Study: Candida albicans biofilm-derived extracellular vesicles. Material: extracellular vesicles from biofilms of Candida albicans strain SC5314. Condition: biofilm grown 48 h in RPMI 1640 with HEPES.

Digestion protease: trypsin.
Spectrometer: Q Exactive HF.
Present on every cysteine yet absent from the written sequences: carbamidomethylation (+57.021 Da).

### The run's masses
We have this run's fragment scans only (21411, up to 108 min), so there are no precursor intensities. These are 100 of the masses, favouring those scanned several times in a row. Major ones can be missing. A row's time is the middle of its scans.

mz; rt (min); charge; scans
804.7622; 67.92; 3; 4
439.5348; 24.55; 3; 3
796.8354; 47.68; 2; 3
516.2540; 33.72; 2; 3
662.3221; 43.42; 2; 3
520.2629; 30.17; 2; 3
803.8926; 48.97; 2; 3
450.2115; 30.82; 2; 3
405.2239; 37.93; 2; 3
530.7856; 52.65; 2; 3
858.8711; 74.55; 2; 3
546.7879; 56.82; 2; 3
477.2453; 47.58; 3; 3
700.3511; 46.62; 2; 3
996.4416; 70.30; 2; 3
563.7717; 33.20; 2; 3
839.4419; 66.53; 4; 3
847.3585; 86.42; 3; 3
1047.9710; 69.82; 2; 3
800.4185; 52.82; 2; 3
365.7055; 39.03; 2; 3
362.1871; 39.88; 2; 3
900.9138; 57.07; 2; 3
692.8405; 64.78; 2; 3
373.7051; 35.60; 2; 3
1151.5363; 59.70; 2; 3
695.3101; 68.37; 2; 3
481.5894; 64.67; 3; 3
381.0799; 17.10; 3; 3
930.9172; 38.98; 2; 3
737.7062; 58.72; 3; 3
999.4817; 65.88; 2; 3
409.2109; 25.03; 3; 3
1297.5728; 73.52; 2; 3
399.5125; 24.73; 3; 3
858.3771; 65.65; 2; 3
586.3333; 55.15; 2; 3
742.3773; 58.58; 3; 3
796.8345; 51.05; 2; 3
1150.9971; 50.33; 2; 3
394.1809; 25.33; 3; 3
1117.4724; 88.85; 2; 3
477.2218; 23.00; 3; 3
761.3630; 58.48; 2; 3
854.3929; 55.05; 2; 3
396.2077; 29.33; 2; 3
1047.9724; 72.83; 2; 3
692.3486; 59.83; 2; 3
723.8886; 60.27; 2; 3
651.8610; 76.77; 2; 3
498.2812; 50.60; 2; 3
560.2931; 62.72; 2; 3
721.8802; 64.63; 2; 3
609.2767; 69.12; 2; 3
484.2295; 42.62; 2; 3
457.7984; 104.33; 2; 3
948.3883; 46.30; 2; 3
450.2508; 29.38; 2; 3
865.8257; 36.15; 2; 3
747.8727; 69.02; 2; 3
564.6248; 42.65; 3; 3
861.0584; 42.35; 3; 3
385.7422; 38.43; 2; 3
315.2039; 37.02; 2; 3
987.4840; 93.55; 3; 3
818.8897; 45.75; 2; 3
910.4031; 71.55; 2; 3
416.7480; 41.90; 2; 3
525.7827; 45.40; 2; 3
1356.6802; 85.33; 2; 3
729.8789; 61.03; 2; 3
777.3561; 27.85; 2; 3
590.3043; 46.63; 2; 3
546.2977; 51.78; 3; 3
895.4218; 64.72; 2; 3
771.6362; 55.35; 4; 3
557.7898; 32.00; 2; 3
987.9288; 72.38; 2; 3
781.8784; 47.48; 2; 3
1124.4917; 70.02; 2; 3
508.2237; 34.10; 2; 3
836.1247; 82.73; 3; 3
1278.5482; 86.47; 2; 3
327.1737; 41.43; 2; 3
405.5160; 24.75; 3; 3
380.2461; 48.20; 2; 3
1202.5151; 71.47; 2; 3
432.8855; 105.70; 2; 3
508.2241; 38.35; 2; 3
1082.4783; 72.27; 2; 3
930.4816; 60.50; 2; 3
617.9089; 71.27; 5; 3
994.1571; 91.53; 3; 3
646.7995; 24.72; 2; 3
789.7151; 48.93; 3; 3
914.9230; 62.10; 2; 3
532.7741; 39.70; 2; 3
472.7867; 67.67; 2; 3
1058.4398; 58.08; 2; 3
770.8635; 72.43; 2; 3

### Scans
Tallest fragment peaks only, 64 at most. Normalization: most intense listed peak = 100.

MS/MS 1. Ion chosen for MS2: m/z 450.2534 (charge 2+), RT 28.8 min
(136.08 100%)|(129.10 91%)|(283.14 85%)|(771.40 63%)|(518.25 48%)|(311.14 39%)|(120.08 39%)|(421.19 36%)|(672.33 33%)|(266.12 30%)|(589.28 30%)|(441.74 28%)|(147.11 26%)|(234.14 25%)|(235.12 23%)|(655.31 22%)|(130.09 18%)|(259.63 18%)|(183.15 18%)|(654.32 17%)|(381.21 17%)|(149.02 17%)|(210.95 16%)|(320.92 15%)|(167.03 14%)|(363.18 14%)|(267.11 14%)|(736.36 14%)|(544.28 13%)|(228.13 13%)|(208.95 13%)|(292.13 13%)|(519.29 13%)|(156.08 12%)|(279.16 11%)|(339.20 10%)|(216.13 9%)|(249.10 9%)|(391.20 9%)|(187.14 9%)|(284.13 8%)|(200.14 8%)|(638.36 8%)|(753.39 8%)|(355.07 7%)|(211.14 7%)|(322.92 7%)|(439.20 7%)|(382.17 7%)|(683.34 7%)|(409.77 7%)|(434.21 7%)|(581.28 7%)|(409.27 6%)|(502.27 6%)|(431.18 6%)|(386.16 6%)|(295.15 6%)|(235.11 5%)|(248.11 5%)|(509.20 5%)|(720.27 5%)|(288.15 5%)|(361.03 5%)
Labelled peaks: {"120.08": "immonium F", "129.10": "y1-H2O", "130.09": "y1-NH3", "136.08": "immonium Y", "147.11": "y1", "211.14": "b2-NH3", "216.13": "y2-H2O", "234.14": "y2", "339.20": "b3-NH3", "381.21": "y3", "391.20": "int. VQY", "439.20": "int. QYF", "441.74": "p-NH3^2+", "502.27": "b4-NH3", "519.29": "b4", "544.28": "y4", "654.32": "y5-H2O", "655.31": "y5-NH3", "672.33": "y5", "753.39": "b6", "771.40": "y6"}
Peptide call: KVQYFSK
Posterior probability: 99%
Protein: 60S acidic ribosomal protein P0 (RPP0, A0A1D8PQS0)

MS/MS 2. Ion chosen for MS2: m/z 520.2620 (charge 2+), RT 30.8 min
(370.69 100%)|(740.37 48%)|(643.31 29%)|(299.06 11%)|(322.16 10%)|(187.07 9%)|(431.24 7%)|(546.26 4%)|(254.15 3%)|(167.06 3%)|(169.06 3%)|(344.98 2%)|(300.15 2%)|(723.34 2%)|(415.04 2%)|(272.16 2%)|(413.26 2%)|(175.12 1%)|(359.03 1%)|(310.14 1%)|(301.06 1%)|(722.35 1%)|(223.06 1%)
Labelled peaks: {"169.06": "b2-H2O", "175.12": "y1", "187.07": "b2", "272.16": "a3", "300.15": "b3", "310.14": "int. PPD", "322.16": "y5^2+", "370.69": "y6^2+", "431.24": "y3", "546.26": "y4", "643.31": "y5", "722.35": "y6-H2O", "723.34": "y6-NH3", "740.37": "y6"}
Peptide call: EGIPPDQQR
Posterior probability: 99%
Protein: Ubiquitin-ribosomal protein eS31 fusion protein (UBI3, Q5A109) (or a close relative)

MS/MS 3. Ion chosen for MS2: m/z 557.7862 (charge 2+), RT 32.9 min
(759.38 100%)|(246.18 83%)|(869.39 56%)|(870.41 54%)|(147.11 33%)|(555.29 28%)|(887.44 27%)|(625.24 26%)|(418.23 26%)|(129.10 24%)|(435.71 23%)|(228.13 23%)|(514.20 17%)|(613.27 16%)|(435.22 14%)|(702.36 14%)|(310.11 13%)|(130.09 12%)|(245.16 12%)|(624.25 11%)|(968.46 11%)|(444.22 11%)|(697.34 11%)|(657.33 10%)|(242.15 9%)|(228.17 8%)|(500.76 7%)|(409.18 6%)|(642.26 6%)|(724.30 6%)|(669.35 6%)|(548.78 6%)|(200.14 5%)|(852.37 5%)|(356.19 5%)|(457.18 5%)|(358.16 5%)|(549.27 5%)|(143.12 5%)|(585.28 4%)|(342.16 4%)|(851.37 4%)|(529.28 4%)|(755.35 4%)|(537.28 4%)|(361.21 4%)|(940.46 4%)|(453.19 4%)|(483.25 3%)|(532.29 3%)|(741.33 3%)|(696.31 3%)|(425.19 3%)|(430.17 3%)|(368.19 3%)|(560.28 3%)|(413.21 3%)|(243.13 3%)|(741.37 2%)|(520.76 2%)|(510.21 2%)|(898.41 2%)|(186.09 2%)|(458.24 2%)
Labelled peaks: {"129.10": "y1-H2O", "130.09": "y1-NH3", "147.11": "y1", "186.09": "int. QG", "200.14": "a3", "228.13": "b3", "228.17": "y2-H2O", "242.15": "int. IQ", "246.18": "y2", "310.11": "int. HGD", "342.16": "int. GFH", "356.19": "b4", "361.21": "y3", "409.18": "int. HGDV", "413.21": "b5", "418.23": "y4", "435.22": "y8-H2O^2+", "435.71": "y8-NH3^2+", "444.22": "y8^2+", "457.18": "int. FHGD", "500.76": "y9^2+", "520.76": "y10-NH3^2+", "529.28": "y10^2+", "532.29": "a6", "537.28": "y5-H2O", "548.78": "p-H2O^2+", "549.27": "p-NH3^2+", "555.29": "y5", "560.28": "b6", "669.35": "a7", "697.34": "b7", "702.36": "y6", "741.37": "y7-H2O", "759.38": "y7", "852.37": "b9-NH3", "869.39": "b9", "870.41": "y8-NH3", "887.44": "y8", "940.46": "a10", "968.46": "b10"}
Peptide call: GGIQGFHGDVK
Posterior probability: 99%
Protein: Hyphally regulated cell wall protein 1 (HYR1, Q5AL03)

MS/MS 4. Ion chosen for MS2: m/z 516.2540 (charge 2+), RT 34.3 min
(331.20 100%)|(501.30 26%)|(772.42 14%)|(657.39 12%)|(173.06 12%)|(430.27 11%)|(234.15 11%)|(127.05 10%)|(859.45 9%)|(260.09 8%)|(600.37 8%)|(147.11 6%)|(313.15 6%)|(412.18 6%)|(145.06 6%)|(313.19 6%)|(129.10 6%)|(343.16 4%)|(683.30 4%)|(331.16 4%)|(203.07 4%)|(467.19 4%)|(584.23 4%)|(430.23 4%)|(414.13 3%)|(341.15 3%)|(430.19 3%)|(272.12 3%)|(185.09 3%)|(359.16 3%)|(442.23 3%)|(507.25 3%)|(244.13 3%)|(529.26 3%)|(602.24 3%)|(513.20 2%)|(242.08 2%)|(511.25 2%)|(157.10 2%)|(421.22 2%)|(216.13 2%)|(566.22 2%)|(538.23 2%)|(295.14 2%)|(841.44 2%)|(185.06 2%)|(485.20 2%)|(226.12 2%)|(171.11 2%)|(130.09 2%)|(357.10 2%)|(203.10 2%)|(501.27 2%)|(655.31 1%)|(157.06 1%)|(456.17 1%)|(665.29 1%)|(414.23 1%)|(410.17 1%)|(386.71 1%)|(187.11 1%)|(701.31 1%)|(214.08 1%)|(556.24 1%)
Labelled peaks: {"129.10": "y1-H2O", "130.09": "y1-NH3", "145.06": "a2", "147.11": "y1", "157.10": "int. GV", "171.11": "int. VA", "173.06": "b2", "185.06": "int. DS-H2O", "185.09": "int. PS", "203.07": "int. DS", "216.13": "y2-H2O", "234.15": "y2", "242.08": "b3-H2O", "260.09": "b3", "272.12": "int. N[Deamidated]GV", "313.19": "y3-H2O", "331.20": "y3", "343.16": "int. N[Deamidated]GVA", "357.10": "b4-H2O", "359.16": "int. SN[Deamidated]GV", "386.71": "y8^2+", "414.13": "b5-H2O", "421.22": "y9-H2O^2+", "430.23": "y9^2+", "430.27": "y4", "501.30": "y5", "507.25": "p-H2O^2+", "513.20": "b6-H2O", "584.23": "b7-H2O", "600.37": "y6", "602.24": "b7", "657.39": "y7", "683.30": "b8-H2O", "701.31": "b8", "772.42": "y8", "841.44": "y9-H2O", "859.45": "y9"}
Peptide call: GDSN[Deamidated]GVAVPSK
Posterior probability: 99%
Protein: Cell surface mannoprotein MP65 (MP65, Q59XX2)

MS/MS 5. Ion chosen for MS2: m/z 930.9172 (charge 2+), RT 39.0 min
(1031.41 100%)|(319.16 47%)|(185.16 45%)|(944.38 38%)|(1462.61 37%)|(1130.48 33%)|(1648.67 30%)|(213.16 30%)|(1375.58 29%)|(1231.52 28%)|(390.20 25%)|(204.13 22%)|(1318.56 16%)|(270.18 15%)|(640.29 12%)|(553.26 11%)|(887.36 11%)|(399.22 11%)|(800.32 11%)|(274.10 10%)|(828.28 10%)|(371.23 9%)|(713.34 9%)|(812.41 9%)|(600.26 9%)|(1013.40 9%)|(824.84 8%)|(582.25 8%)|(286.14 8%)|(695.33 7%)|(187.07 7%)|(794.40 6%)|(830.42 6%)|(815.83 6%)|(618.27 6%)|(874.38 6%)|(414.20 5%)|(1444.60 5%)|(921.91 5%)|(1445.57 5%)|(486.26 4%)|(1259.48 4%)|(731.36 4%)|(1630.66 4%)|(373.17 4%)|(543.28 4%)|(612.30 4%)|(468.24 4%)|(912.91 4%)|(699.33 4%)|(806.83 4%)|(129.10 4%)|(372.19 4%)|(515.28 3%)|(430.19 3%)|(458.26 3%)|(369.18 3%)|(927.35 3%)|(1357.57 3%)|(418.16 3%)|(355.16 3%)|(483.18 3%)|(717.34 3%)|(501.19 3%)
Labelled peaks: {"129.10": "y1-H2O", "185.16": "a2", "187.07": "int. GE", "204.13": "y2", "213.16": "b2", "270.18": "b3", "274.10": "int. GES", "286.14": "int. VGE", "319.16": "y3", "371.23": "a4", "372.19": "y4-H2O", "373.17": "y4-NH3", "390.20": "y4", "399.22": "b4", "458.26": "a5", "468.24": "b5-H2O", "486.26": "b5", "515.28": "a6", "543.28": "b6", "553.26": "y5", "612.30": "b7-H2O", "640.29": "y6", "713.34": "b8-H2O", "731.36": "b8", "800.32": "y7", "812.41": "b9-H2O", "815.83": "y17-H2O^2+", "824.84": "y17^2+", "830.42": "b9", "874.38": "y18^2+", "887.36": "y8", "921.91": "p-H2O^2+", "927.35": "y9-NH3", "944.38": "y9", "1013.40": "y10-H2O", "1031.41": "y10", "1130.48": "y11", "1231.52": "y12", "1318.56": "y13", "1357.57": "y14-H2O", "1375.58": "y14", "1444.60": "y15-H2O", "1462.61": "y15", "1630.66": "y17-H2O", "1648.67": "y17"}
Peptide call: IVGESGSTVSGSCSYAN[Deamidated]GK
Posterior probability: 99%
Protein: Secreted beta-glucosidase SUN41 (SUN41, Q59NP5)

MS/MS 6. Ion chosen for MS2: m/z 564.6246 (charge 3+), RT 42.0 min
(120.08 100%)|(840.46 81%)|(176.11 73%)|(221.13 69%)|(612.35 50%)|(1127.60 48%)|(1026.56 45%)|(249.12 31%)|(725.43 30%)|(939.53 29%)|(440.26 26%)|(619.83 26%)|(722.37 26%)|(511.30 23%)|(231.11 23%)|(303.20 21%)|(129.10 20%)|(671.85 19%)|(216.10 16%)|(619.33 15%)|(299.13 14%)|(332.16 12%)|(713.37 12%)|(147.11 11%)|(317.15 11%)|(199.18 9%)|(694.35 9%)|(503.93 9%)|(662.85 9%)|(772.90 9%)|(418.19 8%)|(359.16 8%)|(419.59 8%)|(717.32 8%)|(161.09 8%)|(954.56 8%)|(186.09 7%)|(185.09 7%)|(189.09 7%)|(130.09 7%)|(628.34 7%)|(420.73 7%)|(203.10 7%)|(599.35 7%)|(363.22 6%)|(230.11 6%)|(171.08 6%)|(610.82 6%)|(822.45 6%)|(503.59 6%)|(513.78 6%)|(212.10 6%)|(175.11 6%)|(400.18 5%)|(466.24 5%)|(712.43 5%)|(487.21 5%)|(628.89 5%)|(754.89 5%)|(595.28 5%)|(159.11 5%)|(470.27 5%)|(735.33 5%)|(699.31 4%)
Labelled peaks: {"120.08": "immonium F", "129.10": "y1-H2O", "130.09": "y1-NH3", "147.11": "y1", "161.09": "int. TS-CO", "171.08": "int. TS-H2O", "175.11": "int. TT-CO", "185.09": "int. TT-H2O", "189.09": "int. TS", "203.10": "int. TT", "212.10": "int. QT-H2O", "216.10": "int. SQ", "221.13": "a2", "230.11": "int. QT", "231.11": "b2-H2O", "249.12": "b2", "299.13": "int. TSQ-H2O", "303.20": "y3", "317.15": "int. TSQ", "332.16": "b3-H2O", "363.22": "y7^2+", "418.19": "int. TTSQ", "420.73": "y8^2+", "440.26": "y4", "470.27": "y9^2+", "511.30": "y5", "513.78": "y10^2+", "612.35": "y6", "619.33": "y12-H2O^2+", "619.83": "y12-NH3^2+", "628.34": "y12^2+", "662.85": "y13-H2O^2+", "671.85": "y13^2+", "713.37": "y14-H2O^2+", "722.37": "y14^2+", "725.43": "y7", "735.33": "b7-H2O", "772.90": "y15^2+", "822.45": "y8-H2O", "840.46": "y8", "939.53": "y9", "1026.56": "y10", "1127.60": "y11"}
Peptide call: FTTSQTSVDLTAHGVK
Posterior probability: 99%
Protein: Agglutinin-like protein 3 (ALS3, Q59L12)

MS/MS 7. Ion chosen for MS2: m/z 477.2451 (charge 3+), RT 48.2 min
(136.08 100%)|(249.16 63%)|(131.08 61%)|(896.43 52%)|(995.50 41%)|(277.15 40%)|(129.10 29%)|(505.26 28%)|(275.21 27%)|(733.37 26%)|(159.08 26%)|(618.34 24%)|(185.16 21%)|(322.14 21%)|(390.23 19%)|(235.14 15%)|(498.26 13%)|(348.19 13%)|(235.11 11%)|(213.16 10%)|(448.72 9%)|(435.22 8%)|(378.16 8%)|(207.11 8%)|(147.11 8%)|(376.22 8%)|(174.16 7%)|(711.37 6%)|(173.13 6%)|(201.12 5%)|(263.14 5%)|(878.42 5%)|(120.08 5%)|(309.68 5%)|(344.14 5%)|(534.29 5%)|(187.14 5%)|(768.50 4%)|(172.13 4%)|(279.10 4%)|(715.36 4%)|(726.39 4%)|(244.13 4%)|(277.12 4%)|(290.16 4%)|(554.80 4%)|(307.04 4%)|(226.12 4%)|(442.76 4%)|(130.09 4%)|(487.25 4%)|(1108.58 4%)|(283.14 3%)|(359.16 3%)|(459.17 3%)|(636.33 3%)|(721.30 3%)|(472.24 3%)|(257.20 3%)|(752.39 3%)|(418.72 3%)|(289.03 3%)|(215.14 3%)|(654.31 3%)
Labelled peaks: {"129.10": "y1-H2O", "130.09": "y1-NH3", "131.08": "a2", "136.08": "immonium Y", "147.11": "y1", "159.08": "b2", "185.16": "int. IV-CO", "207.11": "int. AY-CO", "213.16": "int. IV", "235.11": "int. AY", "235.14": "int. VY-CO", "244.13": "y4-H2O^2+", "249.16": "int. YI-CO", "257.20": "y2-H2O", "263.14": "int. VY", "275.21": "y2", "277.15": "int. YI", "279.10": "int. YD", "309.68": "y5^2+", "322.14": "b3", "344.14": "int. DLD", "348.19": "int. AYI", "359.16": "int. DDK", "376.22": "int. YIV", "378.16": "int. VYD", "390.23": "y3", "435.22": "b4", "448.72": "y7^2+", "459.17": "int. DLDD", "472.24": "int. LDDK", "487.25": "y4-H2O", "498.26": "y8^2+", "505.26": "y4", "534.29": "b5", "554.80": "y9^2+", "618.34": "y5", "636.33": "y10^2+", "715.36": "y6-H2O", "733.37": "y6", "878.42": "y7-H2O", "896.43": "y7", "995.50": "y8", "1108.58": "y9"}
Peptide call: SAYIVYDLDDKK
Posterior probability: 99%
Protein: Secreted aspartic protease 6 (SAP6, P43095)

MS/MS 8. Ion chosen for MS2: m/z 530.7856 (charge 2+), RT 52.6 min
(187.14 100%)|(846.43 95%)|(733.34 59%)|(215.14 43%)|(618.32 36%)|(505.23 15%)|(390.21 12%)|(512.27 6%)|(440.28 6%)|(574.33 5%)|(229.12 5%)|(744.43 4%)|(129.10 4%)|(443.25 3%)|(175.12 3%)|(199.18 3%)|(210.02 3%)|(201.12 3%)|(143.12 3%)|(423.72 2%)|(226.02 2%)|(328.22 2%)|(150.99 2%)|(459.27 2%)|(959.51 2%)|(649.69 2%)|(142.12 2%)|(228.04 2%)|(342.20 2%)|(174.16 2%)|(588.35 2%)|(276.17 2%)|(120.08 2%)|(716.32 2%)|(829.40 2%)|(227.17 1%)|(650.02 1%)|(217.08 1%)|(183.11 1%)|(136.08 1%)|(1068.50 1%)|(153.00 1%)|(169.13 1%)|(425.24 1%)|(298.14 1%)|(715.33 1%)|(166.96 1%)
Labelled peaks: {"175.12": "y1", "187.14": "a2", "199.18": "int. LL-CO", "201.12": "int. LD-CO", "215.14": "b2", "227.17": "int. LL", "229.12": "int. LD", "276.17": "y2", "328.22": "b3", "342.20": "int. LLD", "390.21": "y3", "423.72": "y7^2+", "425.24": "b4-H2O", "443.25": "b4", "505.23": "y4", "618.32": "y5", "715.33": "y6-H2O", "716.32": "y6-NH3", "733.34": "y6", "829.40": "y7-NH3", "846.43": "y7", "959.51": "y8"}
Peptide call: TLLDIDNTR
Posterior probability: 99%
Protein: Keratin, type I cytoskeletal 9 (KRT9, P35527, Homo sapiens) (or a close relative), a common contaminant

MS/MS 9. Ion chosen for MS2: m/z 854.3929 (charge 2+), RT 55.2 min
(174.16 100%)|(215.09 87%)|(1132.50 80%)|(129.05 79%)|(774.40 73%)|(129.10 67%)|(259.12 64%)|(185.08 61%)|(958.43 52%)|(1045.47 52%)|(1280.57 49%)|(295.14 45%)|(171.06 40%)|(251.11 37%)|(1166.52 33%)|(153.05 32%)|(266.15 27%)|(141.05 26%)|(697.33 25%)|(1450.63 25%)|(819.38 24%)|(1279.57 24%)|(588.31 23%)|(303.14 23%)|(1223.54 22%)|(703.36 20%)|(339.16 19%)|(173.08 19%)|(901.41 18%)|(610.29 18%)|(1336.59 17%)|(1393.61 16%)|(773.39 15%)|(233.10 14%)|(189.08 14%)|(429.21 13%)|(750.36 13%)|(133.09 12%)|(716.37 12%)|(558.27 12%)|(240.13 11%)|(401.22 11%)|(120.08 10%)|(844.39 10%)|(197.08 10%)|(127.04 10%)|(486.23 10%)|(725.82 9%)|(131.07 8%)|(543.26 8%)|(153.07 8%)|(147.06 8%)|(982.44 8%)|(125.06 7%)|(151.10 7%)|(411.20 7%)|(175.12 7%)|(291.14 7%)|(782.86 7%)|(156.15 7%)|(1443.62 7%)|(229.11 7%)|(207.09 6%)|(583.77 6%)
Labelled peaks: {"120.08": "immonium F", "175.12": "y1", "240.13": "b3-H2O", "401.22": "a6", "411.20": "b6-H2O", "429.21": "b6", "558.27": "b7-H2O", "610.29": "y6", "697.33": "y7", "725.82": "y16^2+", "844.39": "y8", "901.41": "y9", "958.43": "y10", "1045.47": "y11", "1132.50": "y12", "1279.57": "y13", "1336.59": "y14", "1393.61": "y15", "1450.63": "y16"}
Peptide call: GSLGGGFSSGGFSGGSFSR
Posterior probability: 99%
Protein: Keratin, type I cytoskeletal 10 (KRT10, P13645, Homo sapiens) (or a close relative), a common contaminant

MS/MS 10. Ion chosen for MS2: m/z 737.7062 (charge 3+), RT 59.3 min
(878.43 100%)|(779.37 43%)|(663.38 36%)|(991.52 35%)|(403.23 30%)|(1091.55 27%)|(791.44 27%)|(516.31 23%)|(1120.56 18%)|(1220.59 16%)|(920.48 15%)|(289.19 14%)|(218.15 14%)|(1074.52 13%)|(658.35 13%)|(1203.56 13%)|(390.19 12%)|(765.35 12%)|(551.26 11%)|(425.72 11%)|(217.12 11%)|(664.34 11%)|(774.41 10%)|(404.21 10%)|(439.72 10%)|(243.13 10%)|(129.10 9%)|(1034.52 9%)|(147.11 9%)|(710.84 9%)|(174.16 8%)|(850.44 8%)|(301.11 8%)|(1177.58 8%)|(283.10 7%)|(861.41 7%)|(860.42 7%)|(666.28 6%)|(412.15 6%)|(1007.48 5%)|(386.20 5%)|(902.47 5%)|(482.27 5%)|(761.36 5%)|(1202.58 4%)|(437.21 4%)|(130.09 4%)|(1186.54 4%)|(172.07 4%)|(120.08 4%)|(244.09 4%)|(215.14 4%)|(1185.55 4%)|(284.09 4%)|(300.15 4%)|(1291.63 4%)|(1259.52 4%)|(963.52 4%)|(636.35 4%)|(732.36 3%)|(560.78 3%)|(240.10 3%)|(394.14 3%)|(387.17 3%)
Labelled peaks: {"120.08": "immonium F", "129.10": "y1-H2O", "130.09": "y1-NH3", "147.11": "y1", "172.07": "int. GN", "215.14": "int. LE-CO", "218.15": "y2", "243.13": "int. LE", "244.09": "int. NE", "283.10": "int. EGN-H2O", "289.19": "y3", "300.15": "b3", "301.11": "int. EGN", "386.20": "y4-NH3", "390.19": "b7^2+", "403.23": "y4", "437.21": "b4", "439.72": "b8^2+", "516.31": "y5", "551.26": "b5", "560.78": "b10^2+", "636.35": "a6", "663.38": "y6", "664.34": "b6", "710.84": "b13^2+", "761.36": "b7-H2O", "774.41": "y7-NH3", "779.37": "b7", "791.44": "y7", "850.44": "a8", "860.42": "b8-H2O", "861.41": "b8-NH3", "878.43": "b8", "902.47": "y8-H2O", "920.48": "y8", "963.52": "a9", "991.52": "b9", "1034.52": "y9", "1074.52": "y10-NH3", "1091.55": "y10", "1120.56": "b10", "1177.58": "b11", "1202.58": "y11-H2O", "1203.56": "y11-NH3", "1220.59": "y11", "1291.63": "b12"}
Peptide call: LGEHNIDVLEGNEQFINAAK
Posterior probability: 99%
Protein: Trypsin (P00761, Sus scrofa), a common contaminant

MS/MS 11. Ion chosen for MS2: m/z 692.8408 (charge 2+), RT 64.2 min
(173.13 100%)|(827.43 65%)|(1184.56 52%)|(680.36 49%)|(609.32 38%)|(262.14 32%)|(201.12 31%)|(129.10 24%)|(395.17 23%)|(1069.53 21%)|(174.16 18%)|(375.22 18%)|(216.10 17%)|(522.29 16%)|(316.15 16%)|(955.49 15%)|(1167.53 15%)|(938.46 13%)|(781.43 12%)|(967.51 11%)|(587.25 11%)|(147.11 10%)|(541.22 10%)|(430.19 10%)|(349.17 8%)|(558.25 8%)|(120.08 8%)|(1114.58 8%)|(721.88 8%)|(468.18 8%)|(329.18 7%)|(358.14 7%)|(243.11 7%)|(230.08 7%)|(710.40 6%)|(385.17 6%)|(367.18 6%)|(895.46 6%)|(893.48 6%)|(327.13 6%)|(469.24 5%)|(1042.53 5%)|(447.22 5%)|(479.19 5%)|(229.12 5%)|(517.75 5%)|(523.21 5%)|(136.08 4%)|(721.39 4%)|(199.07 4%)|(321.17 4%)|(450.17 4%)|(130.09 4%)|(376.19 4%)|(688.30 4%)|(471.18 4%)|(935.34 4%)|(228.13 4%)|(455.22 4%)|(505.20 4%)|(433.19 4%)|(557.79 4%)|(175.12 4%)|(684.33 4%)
Labelled peaks: {"120.08": "immonium F", "129.10": "y1-H2O", "130.09": "y1-NH3", "147.11": "y1", "173.13": "a2", "201.12": "b2", "229.12": "int. LN[Deamidated]", "230.08": "int. N[Deamidated]N", "243.11": "int. NQ", "262.14": "y2", "316.15": "b3", "358.14": "int. N[Deamidated]NQ", "375.22": "y3", "376.19": "int. FID", "430.19": "b4", "469.24": "y8-H2O^2+", "505.20": "int. N[Deamidated]NQF", "522.29": "y4", "541.22": "b5-NH3", "558.25": "b5", "609.32": "y5", "680.36": "y6", "684.33": "p-NH3^2+", "688.30": "b6-NH3", "827.43": "y7", "938.46": "y8-NH3", "955.49": "y8", "1069.53": "y9", "1167.53": "y10-NH3", "1184.56": "y10"}
Peptide call: SLN[Deamidated]NQFASFIDK
Posterior probability: 99%
Protein: Keratin, type II cytoskeletal 1 (KRT1, P04264, Homo sapiens) (or a close relative), a common contaminant

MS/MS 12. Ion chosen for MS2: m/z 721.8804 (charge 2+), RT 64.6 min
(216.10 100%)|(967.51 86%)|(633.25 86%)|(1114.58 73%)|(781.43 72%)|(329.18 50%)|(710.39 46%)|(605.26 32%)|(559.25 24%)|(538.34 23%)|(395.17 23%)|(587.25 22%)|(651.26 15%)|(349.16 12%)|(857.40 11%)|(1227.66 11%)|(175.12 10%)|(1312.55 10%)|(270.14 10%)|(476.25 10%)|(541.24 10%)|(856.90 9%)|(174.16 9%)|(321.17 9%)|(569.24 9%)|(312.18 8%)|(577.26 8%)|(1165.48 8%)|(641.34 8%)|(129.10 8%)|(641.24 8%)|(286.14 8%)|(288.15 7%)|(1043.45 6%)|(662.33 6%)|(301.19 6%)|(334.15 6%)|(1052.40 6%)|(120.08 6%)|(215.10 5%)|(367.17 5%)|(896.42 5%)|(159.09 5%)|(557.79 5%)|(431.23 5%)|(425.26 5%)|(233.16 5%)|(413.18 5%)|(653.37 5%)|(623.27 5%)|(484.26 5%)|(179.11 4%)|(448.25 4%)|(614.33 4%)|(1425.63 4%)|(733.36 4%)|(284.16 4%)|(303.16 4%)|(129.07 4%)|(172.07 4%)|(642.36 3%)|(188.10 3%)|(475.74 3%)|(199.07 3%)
Labelled peaks: {"120.08": "immonium F", "129.07": "int. AG", "159.09": "immonium W", "175.12": "y1", "188.10": "a2", "199.07": "b2-NH3", "216.10": "b2", "286.14": "int. GDL", "301.19": "a3", "312.18": "y2", "329.18": "b3", "334.15": "int. FW", "425.26": "y3", "448.25": "a4", "475.74": "y8-NH3^2+", "476.25": "b4", "484.26": "y8^2+", "538.34": "y4", "557.79": "y9^2+", "614.33": "y10^2+", "653.37": "y5", "662.33": "b5", "710.39": "y6", "733.36": "b6", "781.43": "y7", "967.51": "y8", "1114.58": "y9", "1227.66": "y10"}
Peptide call: TNIFWAGDLLHR
Posterior probability: 99%
Protein: pH-regulated antigen PRA1 (PRA1, P87020)

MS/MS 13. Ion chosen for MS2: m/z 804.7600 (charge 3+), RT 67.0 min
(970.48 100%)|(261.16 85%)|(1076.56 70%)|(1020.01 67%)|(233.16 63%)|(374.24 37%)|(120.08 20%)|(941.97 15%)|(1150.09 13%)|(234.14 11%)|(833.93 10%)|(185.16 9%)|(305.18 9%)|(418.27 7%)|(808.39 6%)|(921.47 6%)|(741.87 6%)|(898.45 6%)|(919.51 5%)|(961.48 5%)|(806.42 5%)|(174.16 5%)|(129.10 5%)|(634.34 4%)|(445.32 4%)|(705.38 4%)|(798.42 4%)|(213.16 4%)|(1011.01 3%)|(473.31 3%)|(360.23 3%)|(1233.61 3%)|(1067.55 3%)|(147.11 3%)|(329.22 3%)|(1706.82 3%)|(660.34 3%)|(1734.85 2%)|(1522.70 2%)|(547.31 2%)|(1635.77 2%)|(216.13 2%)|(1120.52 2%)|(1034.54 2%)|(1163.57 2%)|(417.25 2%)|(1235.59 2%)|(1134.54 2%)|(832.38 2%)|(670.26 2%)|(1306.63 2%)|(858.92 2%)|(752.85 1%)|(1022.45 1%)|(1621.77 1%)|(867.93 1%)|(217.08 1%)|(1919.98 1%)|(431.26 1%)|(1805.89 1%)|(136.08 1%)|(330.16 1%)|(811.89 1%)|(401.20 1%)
Labelled peaks: {"120.08": "immonium F", "129.10": "y1-H2O", "136.08": "immonium Y", "147.11": "y1", "185.16": "int. LV-CO", "213.16": "int. LV", "216.13": "y2-H2O", "217.08": "int. SE", "233.16": "a2", "234.14": "y2", "261.16": "b2", "305.18": "y3", "330.16": "int. DLT", "360.23": "int. FLV", "374.24": "b3", "401.20": "int. SEAL", "417.25": "int. FLVG", "418.27": "y4", "445.32": "a4", "473.31": "b4", "547.31": "y5", "634.34": "y6", "660.34": "y12^2+", "705.38": "y7", "741.87": "y13^2+", "798.42": "y14^2+", "806.42": "y8", "833.93": "y15^2+", "898.45": "y16^2+", "919.51": "y9", "941.97": "y17^2+", "961.48": "y18-H2O^2+", "970.48": "y18^2+", "1011.01": "y19-H2O^2+", "1020.01": "y19^2+", "1034.54": "y10", "1067.55": "y20-H2O^2+", "1076.56": "y20^2+", "1150.09": "y21^2+", "1163.57": "y11"}
Peptide call: IFLVGSEALYREDLTASELASK
Posterior probability: 99%
Protein: Glucan 1,3-beta-glucosidase BGL2 (BGL2, Q5AMT2)

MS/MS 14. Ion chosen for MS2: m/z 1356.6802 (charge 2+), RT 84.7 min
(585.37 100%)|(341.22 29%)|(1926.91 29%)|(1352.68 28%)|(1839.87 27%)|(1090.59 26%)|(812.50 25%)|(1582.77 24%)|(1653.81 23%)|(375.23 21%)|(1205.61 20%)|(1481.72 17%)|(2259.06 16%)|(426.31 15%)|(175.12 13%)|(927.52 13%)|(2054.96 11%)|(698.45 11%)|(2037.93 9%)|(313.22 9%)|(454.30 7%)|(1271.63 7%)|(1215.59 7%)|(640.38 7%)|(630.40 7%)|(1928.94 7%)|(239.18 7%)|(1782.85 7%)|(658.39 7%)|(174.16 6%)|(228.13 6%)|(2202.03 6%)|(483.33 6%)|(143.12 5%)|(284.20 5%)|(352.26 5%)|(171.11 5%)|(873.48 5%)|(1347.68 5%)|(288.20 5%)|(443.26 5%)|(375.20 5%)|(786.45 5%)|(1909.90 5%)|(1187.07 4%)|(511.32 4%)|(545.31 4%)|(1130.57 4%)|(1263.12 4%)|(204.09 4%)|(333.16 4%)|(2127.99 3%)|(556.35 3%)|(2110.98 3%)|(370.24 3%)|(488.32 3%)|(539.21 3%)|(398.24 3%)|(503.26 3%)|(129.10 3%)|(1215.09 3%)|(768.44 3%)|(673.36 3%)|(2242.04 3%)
Labelled peaks: {"143.12": "a2", "171.11": "b2", "175.12": "y1", "228.13": "int. NL", "284.20": "b3", "288.20": "y2", "313.22": "a4", "333.16": "int. GFQ", "341.22": "b4", "375.20": "int. GIGF", "375.23": "y3", "426.31": "a5", "454.30": "b5", "483.33": "a6", "488.32": "y4", "511.32": "b6", "585.37": "y5", "630.40": "a7", "640.38": "b7-H2O", "658.39": "b7", "698.45": "y6", "768.44": "b8-H2O", "786.45": "b8", "812.50": "y7", "873.48": "b9", "927.52": "y8", "1090.59": "y9", "1205.61": "y10", "1215.09": "y22^2+", "1215.59": "y22^2+ iso1", "1271.63": "y23^2+", "1347.68": "p-H2O^2+", "1352.68": "y11", "1481.72": "y12", "1582.77": "y13", "1653.81": "y14", "1782.85": "y15", "1839.87": "y16", "1926.91": "y17", "2037.93": "y18-NH3", "2054.96": "y18", "2127.99": "b20", "2202.03": "y19", "2242.04": "y20-NH3", "2259.06": "y20"}
Peptide call: GILGIGFQSGEATEFDYDNLPISLR
Posterior probability: 99%
Protein: Secreted aspartic protease 5 (SAP5, P43094)

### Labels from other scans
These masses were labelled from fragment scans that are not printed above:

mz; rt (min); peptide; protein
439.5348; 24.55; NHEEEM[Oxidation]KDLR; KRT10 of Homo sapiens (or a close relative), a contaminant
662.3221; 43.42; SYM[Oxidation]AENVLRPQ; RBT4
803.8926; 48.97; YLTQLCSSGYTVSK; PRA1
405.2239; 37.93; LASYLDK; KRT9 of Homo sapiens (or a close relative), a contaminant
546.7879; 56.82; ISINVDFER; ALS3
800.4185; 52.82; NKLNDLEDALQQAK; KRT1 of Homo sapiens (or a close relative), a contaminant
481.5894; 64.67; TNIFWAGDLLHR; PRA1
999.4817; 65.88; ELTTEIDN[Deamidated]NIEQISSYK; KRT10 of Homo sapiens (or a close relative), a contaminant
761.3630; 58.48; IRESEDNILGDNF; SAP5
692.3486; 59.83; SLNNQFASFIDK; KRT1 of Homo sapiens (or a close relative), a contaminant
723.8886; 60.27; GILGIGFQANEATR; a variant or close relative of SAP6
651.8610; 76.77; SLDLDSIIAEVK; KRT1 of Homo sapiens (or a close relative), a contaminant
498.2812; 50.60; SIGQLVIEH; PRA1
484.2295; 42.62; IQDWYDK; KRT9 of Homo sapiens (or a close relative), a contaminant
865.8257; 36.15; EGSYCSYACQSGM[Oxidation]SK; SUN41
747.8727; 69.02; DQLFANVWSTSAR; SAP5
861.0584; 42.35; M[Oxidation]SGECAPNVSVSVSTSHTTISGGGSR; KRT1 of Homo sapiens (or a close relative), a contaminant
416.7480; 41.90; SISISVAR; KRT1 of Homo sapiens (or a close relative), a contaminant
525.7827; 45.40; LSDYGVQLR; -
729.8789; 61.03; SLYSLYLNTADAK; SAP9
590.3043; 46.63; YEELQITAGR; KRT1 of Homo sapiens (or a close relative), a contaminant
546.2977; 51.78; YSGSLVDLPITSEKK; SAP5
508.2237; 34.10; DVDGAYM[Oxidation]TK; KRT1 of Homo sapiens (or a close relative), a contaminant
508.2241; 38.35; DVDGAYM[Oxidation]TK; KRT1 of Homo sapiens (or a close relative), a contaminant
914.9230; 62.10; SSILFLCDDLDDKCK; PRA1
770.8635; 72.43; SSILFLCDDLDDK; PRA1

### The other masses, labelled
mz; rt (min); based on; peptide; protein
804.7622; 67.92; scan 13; IFLVGSEALYREDLTASELASK; BGL2
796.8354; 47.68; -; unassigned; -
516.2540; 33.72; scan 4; GDSN[Deamidated]GVAVPSK; MP65
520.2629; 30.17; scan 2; EGIPPDQQR; UBI3 (or a close relative)
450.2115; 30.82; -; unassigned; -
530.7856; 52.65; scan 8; TLLDIDNTR; KRT9 of Homo sapiens (or a close relative), a contaminant
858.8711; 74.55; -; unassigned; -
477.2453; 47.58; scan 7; SAYIVYDLDDKK; SAP6
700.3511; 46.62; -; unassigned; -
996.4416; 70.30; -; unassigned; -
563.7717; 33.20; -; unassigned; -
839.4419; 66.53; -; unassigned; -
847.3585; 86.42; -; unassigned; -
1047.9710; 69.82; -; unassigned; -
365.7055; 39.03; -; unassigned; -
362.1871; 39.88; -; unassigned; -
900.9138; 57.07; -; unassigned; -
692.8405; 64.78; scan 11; SLN[Deamidated]NQFASFIDK; KRT1 of Homo sapiens (or a close relative), a contaminant
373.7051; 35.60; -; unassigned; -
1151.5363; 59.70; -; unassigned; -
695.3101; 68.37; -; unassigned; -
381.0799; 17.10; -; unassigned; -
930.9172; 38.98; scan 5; IVGESGSTVSGSCSYAN[Deamidated]GK; SUN41
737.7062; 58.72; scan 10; LGEHNIDVLEGNEQFINAAK; Trypsin (P00761) of Sus scrofa, a contaminant
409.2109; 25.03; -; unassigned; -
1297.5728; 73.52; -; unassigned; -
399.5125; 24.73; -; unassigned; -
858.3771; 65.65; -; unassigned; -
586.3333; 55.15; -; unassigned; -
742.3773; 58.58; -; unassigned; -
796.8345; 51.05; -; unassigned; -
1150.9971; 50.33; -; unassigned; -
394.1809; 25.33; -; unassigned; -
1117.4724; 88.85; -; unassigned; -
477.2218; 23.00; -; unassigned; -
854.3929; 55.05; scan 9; GSLGGGFSSGGFSGGSFSR; KRT10 of Homo sapiens (or a close relative), a contaminant
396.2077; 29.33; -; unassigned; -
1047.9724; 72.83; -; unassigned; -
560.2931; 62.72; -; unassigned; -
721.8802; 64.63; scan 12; TNIFWAGDLLHR; PRA1
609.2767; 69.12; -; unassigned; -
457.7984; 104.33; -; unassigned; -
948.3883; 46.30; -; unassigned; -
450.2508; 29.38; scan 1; KVQYFSK; RPP0
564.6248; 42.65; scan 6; FTTSQTSVDLTAHGVK; ALS3
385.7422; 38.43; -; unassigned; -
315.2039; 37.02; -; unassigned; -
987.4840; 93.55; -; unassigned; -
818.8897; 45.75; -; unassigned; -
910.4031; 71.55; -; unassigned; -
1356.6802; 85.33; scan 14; GILGIGFQSGEATEFDYDNLPISLR; SAP5
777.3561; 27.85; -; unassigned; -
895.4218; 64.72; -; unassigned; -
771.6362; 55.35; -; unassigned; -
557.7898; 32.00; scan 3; GGIQGFHGDVK; HYR1
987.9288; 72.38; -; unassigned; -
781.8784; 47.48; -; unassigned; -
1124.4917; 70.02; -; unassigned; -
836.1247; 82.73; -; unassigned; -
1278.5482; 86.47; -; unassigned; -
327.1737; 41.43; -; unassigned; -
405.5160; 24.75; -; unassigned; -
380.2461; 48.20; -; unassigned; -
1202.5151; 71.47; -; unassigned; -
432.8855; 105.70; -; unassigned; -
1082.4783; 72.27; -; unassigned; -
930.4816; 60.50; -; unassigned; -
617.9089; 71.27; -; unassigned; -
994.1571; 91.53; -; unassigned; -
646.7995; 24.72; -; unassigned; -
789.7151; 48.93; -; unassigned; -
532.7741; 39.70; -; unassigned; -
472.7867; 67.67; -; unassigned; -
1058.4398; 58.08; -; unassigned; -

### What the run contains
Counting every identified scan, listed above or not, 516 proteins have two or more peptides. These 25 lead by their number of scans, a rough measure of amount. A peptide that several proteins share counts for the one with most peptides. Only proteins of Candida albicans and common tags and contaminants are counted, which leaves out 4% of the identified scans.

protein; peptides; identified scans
Secreted aspartic protease 5 (SAP5, P43094); 118; 274
Keratin, type II cytoskeletal 1 (KRT1, P04264, Homo sapiens), a common contaminant; 85; 242
Keratin, type I cytoskeletal 9 (KRT9, P35527, Homo sapiens), a common contaminant; 70; 190
Keratin, type I cytoskeletal 10 (KRT10, P13645, Homo sapiens), a common contaminant; 59; 170
Secreted aspartic protease 6 (SAP6, P43095); 60; 121
pH-regulated antigen PRA1 (PRA1, P87020); 45; 120
Keratin, type I cytoskeletal 16 (KRT16, P08779, Homo sapiens), a common contaminant; 55; 105
Keratin, type II cytoskeletal 2 epidermal (KRT2, P35908, Homo sapiens), a common contaminant; 58; 101
Agglutinin-like protein 3 (ALS3, Q59L12); 52; 98
Secreted beta-glucosidase SUN41 (SUN41, Q59NP5); 30; 77
Trypsin (P00761, Sus scrofa), a common contaminant; 25; 76
Heat shock protein HSP70 (HSP70, P41797); 37; 66
pH-responsive protein 1 (PHR1, P43076); 36; 65
Heat shock protein 90 homolog (HSP90, P46598); 39; 62
Glyceraldehyde-3-phosphate dehydrogenase (TDH3, Q5ADM7); 32; 55
Keratin, type II cytoskeletal 6B (KRT6B, P04259, Homo sapiens), a common contaminant; 31; 53
Glucan 1,3-beta-glucosidase BGL2 (BGL2, Q5AMT2); 24; 53
Probable circularly permuted 1,3-beta-glucanase TOS1 (TOS1, A0A1D8PJA8); 34; 51
Cell surface mannoprotein MP65 (MP65, Q59XX2); 25; 51
Keratin, type I cytoskeletal 14 (KRT14, P02533, Homo sapiens), a common contaminant; 23; 51
Glucan 1,3-beta-glucosidase (XOG1, P29717); 26; 46
Aldo/keto reductase family protein (FOB64_006344, A0A8H6F0N5); 34; 43
AAA family ATPase (CDC48, Q59WG3); 30; 43
Secreted protein RBT4 (RBT4, Q5AB48); 23; 43
Elongation factor 2 (EFT2, Q5A0M4); 33; 41